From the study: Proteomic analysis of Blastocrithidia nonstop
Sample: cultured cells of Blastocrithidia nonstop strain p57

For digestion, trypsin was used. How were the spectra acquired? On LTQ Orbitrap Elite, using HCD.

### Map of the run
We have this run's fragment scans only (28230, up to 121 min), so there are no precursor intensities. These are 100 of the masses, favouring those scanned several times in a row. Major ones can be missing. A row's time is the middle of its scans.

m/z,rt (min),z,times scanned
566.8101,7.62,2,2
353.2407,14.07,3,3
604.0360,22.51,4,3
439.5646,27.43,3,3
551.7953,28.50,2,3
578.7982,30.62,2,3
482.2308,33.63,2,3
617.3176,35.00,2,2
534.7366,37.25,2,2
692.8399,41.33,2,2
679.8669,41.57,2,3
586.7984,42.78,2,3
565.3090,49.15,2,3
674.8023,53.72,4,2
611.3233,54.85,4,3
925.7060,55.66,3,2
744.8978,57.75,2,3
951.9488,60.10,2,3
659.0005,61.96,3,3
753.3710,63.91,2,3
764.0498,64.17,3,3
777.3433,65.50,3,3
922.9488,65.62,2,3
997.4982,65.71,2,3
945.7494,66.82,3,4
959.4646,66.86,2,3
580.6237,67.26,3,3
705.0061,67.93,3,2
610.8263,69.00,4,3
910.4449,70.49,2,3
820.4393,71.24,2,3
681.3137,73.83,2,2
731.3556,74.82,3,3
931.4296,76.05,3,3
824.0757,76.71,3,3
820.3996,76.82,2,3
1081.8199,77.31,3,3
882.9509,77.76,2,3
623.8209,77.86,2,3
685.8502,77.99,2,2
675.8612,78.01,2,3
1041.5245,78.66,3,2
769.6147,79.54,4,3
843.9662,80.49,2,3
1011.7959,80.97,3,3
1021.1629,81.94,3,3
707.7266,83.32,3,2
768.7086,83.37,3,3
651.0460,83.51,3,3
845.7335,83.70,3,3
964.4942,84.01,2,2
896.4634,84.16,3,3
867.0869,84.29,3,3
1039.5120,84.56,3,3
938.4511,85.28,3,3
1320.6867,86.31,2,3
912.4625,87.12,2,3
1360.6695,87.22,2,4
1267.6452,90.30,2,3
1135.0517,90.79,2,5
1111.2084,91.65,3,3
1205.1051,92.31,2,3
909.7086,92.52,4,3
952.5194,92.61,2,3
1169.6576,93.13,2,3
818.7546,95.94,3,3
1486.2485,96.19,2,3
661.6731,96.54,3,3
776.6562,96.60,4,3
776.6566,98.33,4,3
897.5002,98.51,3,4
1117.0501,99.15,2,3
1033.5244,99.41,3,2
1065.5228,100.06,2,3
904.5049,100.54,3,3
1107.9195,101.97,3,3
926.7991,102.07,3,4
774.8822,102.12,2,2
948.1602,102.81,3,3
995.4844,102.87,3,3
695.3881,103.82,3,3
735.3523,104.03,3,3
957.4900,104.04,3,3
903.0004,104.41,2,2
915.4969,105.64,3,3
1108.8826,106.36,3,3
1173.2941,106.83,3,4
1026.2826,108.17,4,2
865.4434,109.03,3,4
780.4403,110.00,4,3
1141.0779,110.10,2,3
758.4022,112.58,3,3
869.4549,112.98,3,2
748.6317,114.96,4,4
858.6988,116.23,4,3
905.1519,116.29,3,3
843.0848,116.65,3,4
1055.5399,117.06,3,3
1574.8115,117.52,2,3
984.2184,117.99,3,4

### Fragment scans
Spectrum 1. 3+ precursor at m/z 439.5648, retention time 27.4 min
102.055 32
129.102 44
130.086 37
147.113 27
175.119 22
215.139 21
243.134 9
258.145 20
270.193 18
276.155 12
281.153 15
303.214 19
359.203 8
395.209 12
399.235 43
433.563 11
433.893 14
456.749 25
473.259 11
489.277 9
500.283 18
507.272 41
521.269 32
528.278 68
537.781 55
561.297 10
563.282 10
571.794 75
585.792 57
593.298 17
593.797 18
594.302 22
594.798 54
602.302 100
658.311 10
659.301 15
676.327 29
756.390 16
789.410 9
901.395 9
ID: RIEEIDREEK
ID confidence: 0.99
Other contenders: none
Assigned peaks: y9-18(2+) 571.794; b4 528.278; b9(2+) 585.792; y1-18 129.102; b3 399.235; y1-17 130.086; Imm-E 102.055; b8(2+) 521.269; y5 676.327; y1 147.113; b7(2+) 456.749; int(IE-28) 215.139; y2-18 258.145; a4 500.283; b2 270.193; b6 756.390; y4(2+) 281.153; y5-17 659.301; prec-17(3+) 433.893; y2 276.155; y6(2+) 395.209; prec-18(3+) 433.563; y4 561.297; y5-18 658.311; y6 789.410; int(IE) 243.134

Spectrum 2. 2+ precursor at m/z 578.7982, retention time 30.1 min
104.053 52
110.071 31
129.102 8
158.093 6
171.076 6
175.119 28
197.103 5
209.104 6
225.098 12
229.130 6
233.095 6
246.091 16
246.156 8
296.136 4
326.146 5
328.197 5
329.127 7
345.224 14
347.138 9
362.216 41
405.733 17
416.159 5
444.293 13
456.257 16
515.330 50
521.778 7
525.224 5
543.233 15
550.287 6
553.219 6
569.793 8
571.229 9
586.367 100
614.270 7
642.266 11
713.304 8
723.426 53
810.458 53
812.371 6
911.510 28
ID: GGMTSHAAVVAR
ID confidence: 0.99
Other contenders: none
Assigned peaks: y6 586.367; y8 810.458; y7 723.426; Imm-M 104.053; y5 515.330; y7(2+) 362.216; Imm-H 110.071; y9 911.510; y1 175.119; y8(2+) 405.733; b3 246.091; y9(2+) 456.257; a6 543.233; y3 345.224; y4 444.293; int(SH) 225.098; b7 642.266; b4 347.138; b6 571.229; y2 246.156; b8 713.304; prec-18(2+) 569.793; b4-18 329.127; y10(2+) 521.778; a7 614.270; b6-18 553.219; y1-17 158.093; int(HA) 209.104; y11(2+) 550.287; y2-17 229.130; b9 812.371; int(MT) 233.095; int(TSH) 326.146; b5-18 416.159; int(SH-28) 197.103; y3-17 328.197; int(SHA) 296.136

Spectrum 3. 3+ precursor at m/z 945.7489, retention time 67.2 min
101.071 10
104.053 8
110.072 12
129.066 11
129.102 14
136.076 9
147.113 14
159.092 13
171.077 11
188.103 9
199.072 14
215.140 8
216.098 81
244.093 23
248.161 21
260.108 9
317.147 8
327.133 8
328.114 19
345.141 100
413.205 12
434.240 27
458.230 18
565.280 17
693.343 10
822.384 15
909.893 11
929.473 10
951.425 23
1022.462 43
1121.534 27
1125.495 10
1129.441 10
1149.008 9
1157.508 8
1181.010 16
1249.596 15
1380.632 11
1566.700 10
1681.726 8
ID: TNEIQNVAM[Oxidation]HDGEMQVAEEQMWTK
ID confidence: 0.99
Other contenders: none
Assigned peaks: b3 345.141; b2 216.098; y8 1022.462; y3 434.240; y9 1121.534; y7 951.425; int(NE) 244.093; y2 248.161; b3-17 328.114; b4 458.230; y4 565.280; y20-17(2+) 1181.010; y10 1249.596; y6 822.384; y1-18 129.102; b2-17 199.072; y1 147.113; Imm-W 159.092; Imm-H 110.072; y11 1380.632; y15(2+) 909.893; y19(2+) 1125.495; y13 1566.700; y5 693.343; Imm-Q 101.071; int(MQ) 260.108; a2 188.103; y14 1681.726; Imm-M 104.053; b3-18 327.133; a3 317.147

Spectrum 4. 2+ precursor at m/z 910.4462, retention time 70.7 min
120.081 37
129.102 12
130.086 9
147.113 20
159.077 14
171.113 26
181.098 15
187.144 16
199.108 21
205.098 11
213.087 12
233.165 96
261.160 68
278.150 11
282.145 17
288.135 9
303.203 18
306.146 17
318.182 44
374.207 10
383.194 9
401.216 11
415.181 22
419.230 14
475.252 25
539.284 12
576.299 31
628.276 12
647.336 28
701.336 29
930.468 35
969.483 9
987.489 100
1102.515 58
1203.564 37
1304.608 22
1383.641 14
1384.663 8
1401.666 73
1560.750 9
ID: LFGTPTTN[Deamidated]GPWATGDGVK
ID confidence: 0.99
Other contenders: none
Assigned peaks: a2 233.165; y14 1401.666; b2 261.160; y11 1102.515; b3 318.182; Imm-F 120.081; y12 1203.564; y9 930.468; y6 576.299; y14(2+) 701.336; y7 647.336; int(TP-28) 171.113; y5 475.252; y13 1304.608; int(PTTN[Deamidated]) 415.181; int(TP) 199.108; y1 147.113; y3 303.203; int(FGT) 306.146; int(TP-18) 181.098; b4 419.230; int(GT) 159.077; y1-18 129.102; int(PWATGD) 628.276; int(FG) 205.098; b4-18 401.216; y1-17 130.086; int(FGT-18) 288.135; b14-18 1384.663

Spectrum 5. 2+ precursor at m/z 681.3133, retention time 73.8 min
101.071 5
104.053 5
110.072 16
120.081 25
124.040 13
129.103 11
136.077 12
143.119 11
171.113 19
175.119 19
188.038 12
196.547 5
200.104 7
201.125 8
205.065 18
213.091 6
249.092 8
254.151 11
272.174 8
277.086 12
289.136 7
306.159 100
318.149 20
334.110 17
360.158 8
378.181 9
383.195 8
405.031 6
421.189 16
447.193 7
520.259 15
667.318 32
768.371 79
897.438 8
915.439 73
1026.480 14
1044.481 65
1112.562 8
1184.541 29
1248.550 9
ID: LGM[Oxidation]EFTFVDMR
ID confidence: 0.99
Other contenders: none
Assigned peaks: y2 306.159; y6 768.371; y7 915.439; y8 1044.481; y5 667.318; y10-64 1184.541; Imm-F 120.081; b3 318.149; y1 175.119; b2 171.113; int(GM[Oxidation]) 205.065; int(GM[Oxidation]E) 334.110; y3 421.189; y4 520.259; y8-18 1026.480; int(M[Oxidation]E) 277.086; b3-64 254.151; a2 143.119; y10 1248.550; int(M[Oxidation]E-28) 249.092; b4-64 383.195; y7-18 897.438; b4 447.193; y2-17 289.136; Imm-M 104.053

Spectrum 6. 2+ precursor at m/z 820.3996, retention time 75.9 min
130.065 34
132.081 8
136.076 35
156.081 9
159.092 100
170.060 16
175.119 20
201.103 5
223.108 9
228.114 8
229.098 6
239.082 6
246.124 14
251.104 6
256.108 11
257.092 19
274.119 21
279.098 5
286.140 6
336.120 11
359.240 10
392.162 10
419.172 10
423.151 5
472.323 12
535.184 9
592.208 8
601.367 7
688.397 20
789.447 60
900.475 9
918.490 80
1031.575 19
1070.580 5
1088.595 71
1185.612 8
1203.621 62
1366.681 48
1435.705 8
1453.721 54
ID: WSYDGLETSEIALR
ID confidence: 0.99
Other contenders: none
Assigned peaks: Imm-W 159.092; y8 918.490; y10 1088.595; y11 1203.621; y7 789.447; y13 1453.721; y12 1366.681; Imm-Y 136.076; b2 274.119; y6 688.397; y1 175.119; y9 1031.575; a2 246.124; y4 472.323; int(YDG) 336.120; b2-18 256.108; y3 359.240; b3-18 419.172; y8-18 900.475; int(SY-28) 223.108; y13-18 1435.705; y11-18 1185.612; y5 601.367; int(DGL) 286.140; int(SY) 251.104; int(YD) 279.098; y10-18 1070.580; int(SYDG) 423.151

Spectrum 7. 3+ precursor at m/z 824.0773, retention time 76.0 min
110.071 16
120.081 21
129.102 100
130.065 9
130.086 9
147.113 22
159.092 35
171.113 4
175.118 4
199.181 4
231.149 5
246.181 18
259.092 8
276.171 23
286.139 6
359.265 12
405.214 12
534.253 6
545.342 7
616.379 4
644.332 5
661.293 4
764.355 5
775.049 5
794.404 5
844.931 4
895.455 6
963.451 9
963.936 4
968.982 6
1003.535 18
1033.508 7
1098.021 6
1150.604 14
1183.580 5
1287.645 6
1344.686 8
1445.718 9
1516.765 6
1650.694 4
ID: FKEEFTTAATGHFGSGWAWLVK
ID confidence: 0.99
Other contenders: none
Assigned peaks: y1-18 129.102; Imm-W 159.092; b2 276.171; y1 147.113; Imm-F 120.081; y2 246.181; y9 1003.535; Imm-H 110.071; y10 1150.604; b3 405.214; y3 359.265; b18(2+) 963.451; y1-17 130.086; y13 1445.718; y12 1344.686; int(EE) 259.092; y4 545.342; y19(2+) 1033.508; y11 1287.645; y17(2+) 895.455; y14 1516.765; b4 534.253; y18(2+) 968.982; y20(2+) 1098.021; y11(2+) 644.332; y15(2+) 794.404; b6-18 764.355; y21(3+) 775.049; y5 616.379; y16(2+) 844.931

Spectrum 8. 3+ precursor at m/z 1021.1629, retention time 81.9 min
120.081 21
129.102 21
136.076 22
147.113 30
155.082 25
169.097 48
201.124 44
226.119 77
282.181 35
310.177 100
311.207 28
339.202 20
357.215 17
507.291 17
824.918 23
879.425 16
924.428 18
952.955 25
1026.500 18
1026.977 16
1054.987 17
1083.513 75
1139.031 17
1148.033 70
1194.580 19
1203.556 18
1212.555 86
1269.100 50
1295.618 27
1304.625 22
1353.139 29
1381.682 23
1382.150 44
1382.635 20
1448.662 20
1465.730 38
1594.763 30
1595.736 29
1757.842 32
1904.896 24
ID: LSVGPALEEGGFFYEGLTNRPVSESDYK
ID confidence: 0.99
Other contenders: none
Assigned peaks: y2 310.177; y21(2+) 1212.555; int(GPA) 226.119; y19(2+) 1083.513; y20(2+) 1148.033; y22(2+) 1269.100; int(PA) 169.097; b2 201.124; y13 1465.730; b3-18 282.181; y15 1757.842; y14 1594.763; y1 147.113; y24(2+) 1353.139; y11 1295.618; y16(2+) 952.955; int(GP) 155.082; y16 1904.896; Imm-Y 136.076; y23(2+) 1304.625; y1-18 129.102; Imm-F 120.081; b4-18 339.202; y10 1194.580; y21-18(2+) 1203.556; y8 924.428; y17(2+) 1026.500; b6-18 507.291; y18(2+) 1054.987; y20-18(2+) 1139.031; b4 357.215; y15(2+) 879.425

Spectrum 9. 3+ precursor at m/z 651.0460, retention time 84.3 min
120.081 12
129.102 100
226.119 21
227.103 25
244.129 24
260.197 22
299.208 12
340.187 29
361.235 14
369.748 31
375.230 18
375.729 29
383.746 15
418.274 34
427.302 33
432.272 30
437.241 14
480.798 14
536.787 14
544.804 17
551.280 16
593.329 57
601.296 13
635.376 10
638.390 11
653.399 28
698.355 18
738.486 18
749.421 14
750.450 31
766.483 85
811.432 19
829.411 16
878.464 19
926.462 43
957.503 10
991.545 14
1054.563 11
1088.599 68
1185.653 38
ID: KGLKPEIPPLENFLDKL
ID confidence: 0.99
Other contenders: none
Assigned peaks: b7 766.483; y9 1088.599; y10(2+) 593.329; y10 1185.653; b4 427.302; b8(2+) 432.272; int(PEI) 340.187; b6 653.399; int(PE) 227.103; int(DK) 244.129; y2 260.197; y7 878.464; a7 738.486; int(PPLENF) 698.355; y9(2+) 544.804; int(PPLEN) 551.280; b7(2+) 383.746; int(PEIP) 437.241; y6 749.421; b9(2+) 480.798; y8 991.545; int(PLENF) 601.296; b3 299.208; Imm-F 120.081; y5 635.376

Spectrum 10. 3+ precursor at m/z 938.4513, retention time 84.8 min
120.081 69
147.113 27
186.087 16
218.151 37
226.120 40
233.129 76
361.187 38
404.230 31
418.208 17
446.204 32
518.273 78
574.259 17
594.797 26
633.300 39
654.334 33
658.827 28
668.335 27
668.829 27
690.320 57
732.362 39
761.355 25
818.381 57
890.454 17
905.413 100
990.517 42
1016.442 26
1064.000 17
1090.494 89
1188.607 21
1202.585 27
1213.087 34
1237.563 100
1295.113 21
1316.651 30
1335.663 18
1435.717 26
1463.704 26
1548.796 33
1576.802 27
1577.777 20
ID: AGPYGQIFRPDNFIFGQSGAGN[Deamidated]NWAK
ID confidence: 0.45
Other contenders: AGPYGQLFRPDNFIFGQSGAGN[Deamidated]NWAK 0.45
Assigned peaks for the leading candidate: y9 905.413; y12 1237.563; y11 1090.494; y4 518.273; Imm-F 120.081; y8 818.381; y6 690.320; b9 990.517; b3 226.120; b13(2+) 732.362; y5 633.300; y2 218.151; y22(2+) 1213.087; a14 1548.796; b5 446.204; y3 404.230; b12 1316.651; b12(2+) 658.827; b14 1576.802; y1 147.113; b11 1202.585; a13 1435.717; y10-17 1016.442; b13 1463.704; y7 761.355; b6 574.259; y19(2+) 1064.000; a5 418.208; int(GQ) 186.087

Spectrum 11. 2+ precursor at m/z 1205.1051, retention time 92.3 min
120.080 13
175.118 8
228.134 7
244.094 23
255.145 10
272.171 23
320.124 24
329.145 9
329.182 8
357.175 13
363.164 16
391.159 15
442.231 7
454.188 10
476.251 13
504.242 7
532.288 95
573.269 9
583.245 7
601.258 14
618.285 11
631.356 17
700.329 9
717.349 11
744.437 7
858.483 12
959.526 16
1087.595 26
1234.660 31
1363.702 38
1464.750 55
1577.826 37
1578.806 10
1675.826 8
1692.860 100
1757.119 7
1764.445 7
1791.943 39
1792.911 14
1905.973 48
ID: FDGALNVDLTEFQTNLVPYPR
ID confidence: 0.99
Other contenders: none
Assigned peaks: y14 1692.860; y4 532.288; y12 1464.750; y16 1905.973; y15 1791.943; y11 1363.702; y13 1577.826; y10 1234.660; y9 1087.595; b3 320.124; int(DGA) 244.094; y2 272.171; y5 631.356; a4 363.164; y8 959.526; b4 391.159; b6-17 601.258; a5 476.251; Imm-F 120.080; int(DGAL) 357.175; y7 858.483; b7 717.349; b6 618.285; y2-17 255.145; b7-17 700.329; int(NVD) 329.145; int(TNL) 329.182; y14-17 1675.826; y1 175.118; int(LNVD) 442.231; b5 504.242; y6 744.437; int(LN) 228.134

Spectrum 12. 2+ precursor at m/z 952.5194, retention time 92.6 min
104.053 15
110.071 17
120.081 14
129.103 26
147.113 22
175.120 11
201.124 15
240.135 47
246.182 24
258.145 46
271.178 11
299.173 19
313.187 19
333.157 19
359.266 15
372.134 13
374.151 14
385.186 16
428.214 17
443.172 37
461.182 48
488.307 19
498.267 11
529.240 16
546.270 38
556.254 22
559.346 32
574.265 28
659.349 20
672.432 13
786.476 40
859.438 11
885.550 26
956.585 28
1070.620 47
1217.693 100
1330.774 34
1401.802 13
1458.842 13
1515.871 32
ID: ISGMGGAIFNAVNIAEIVK
ID confidence: 0.99
Other contenders: none
Assigned peaks: y11 1217.693; y10 1070.620; b3-18 240.135; b3 258.145; y7 786.476; a7 546.270; y12 1330.774; y5 559.346; y15 1515.871; b7 574.265; y9 956.585; y1-18 129.103; y8 885.550; y2 246.182; b7-18 556.254; y1 147.113; int(FNA) 333.157; int(NIA) 299.173; y4 488.307; int(NIAE) 428.214; b2 201.124; Imm-M 104.053; y3 359.266; Imm-F 120.081; y6 672.432; y13 1401.802; y14 1458.842

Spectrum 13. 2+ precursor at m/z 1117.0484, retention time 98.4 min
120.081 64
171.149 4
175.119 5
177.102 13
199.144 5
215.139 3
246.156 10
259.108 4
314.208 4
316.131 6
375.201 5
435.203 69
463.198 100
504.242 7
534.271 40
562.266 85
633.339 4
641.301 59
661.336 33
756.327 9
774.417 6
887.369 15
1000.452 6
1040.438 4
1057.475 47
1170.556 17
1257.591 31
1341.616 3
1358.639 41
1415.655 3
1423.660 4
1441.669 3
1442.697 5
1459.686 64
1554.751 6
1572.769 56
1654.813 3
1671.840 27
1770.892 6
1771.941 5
ID: [Gln->pyro-Glu]-QFGFVVLTTSLGIMDHEEAR
ID confidence: 0.99
Other contenders: none
Assigned peaks: b4 463.198; b5 562.266; a4 435.203; Imm-F 120.081; y13 1459.686; y5 641.301; y14 1572.769; y9 1057.475; y12 1358.639; a5 534.271; b6 661.336; y11 1257.591; y15 1671.840; y10 1170.556; y7 887.369; y2 246.156; y6 756.327; y4 504.242; b3 316.131; y16 1770.892; y14-18 1554.751; b7 774.417; y8 1000.452; y3 375.201; y1 175.119; int(VV) 199.144; b2 259.108; a6 633.339; int(VV-28) 171.149; y9-17 1040.438; int(VLT) 314.208; y15-17 1654.813; y13-18 1441.669; y12-17 1341.616; int(LT) 215.139

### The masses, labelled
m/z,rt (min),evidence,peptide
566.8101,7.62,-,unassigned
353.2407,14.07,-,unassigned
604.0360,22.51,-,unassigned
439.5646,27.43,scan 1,RIEEIDREEK
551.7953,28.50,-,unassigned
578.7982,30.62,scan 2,GGMTSHAAVVAR
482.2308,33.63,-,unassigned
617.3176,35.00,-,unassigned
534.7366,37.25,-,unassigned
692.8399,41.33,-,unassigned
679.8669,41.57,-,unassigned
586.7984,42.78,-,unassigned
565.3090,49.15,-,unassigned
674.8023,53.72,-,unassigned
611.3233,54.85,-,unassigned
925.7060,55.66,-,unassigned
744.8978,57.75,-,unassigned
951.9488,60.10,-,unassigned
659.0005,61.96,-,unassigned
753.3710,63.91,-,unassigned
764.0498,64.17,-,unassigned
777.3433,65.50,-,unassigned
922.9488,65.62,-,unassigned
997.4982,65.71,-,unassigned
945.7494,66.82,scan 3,TNEIQNVAM[Oxidation]HDGEMQVAEEQMWTK
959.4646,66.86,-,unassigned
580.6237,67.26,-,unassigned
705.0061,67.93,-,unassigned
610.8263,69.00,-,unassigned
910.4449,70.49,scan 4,LFGTPTTN[Deamidated]GPWATGDGVK
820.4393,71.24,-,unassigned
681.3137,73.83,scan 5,LGM[Oxidation]EFTFVDMR
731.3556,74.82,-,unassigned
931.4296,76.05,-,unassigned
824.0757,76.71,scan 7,FKEEFTTAATGHFGSGWAWLVK
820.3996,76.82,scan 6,WSYDGLETSEIALR
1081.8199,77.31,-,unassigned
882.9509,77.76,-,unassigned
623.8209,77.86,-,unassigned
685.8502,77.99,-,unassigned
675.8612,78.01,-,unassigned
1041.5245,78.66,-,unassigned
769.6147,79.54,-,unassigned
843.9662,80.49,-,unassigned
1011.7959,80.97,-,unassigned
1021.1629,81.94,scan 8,LSVGPALEEGGFFYEGLTNRPVSESDYK
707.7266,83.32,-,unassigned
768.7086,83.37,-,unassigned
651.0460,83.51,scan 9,KGLKPEIPPLENFLDKL
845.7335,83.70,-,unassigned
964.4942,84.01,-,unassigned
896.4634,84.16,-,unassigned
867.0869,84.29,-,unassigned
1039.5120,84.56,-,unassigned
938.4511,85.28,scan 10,AGPYGQIFRPDNFIFGQSGAGN[Deamidated]NWAK (I or L uncertain)
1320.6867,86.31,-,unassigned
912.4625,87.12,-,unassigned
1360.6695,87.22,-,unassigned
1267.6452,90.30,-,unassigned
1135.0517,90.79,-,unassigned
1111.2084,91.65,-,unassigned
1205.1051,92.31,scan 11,FDGALNVDLTEFQTNLVPYPR
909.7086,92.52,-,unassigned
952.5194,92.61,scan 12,ISGMGGAIFNAVNIAEIVK
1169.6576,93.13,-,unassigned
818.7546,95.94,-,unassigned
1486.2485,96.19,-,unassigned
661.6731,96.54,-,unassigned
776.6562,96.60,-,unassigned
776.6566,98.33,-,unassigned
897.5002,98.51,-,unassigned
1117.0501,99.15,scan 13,[Gln->pyro-Glu]-QFGFVVLTTSLGIMDHEEAR
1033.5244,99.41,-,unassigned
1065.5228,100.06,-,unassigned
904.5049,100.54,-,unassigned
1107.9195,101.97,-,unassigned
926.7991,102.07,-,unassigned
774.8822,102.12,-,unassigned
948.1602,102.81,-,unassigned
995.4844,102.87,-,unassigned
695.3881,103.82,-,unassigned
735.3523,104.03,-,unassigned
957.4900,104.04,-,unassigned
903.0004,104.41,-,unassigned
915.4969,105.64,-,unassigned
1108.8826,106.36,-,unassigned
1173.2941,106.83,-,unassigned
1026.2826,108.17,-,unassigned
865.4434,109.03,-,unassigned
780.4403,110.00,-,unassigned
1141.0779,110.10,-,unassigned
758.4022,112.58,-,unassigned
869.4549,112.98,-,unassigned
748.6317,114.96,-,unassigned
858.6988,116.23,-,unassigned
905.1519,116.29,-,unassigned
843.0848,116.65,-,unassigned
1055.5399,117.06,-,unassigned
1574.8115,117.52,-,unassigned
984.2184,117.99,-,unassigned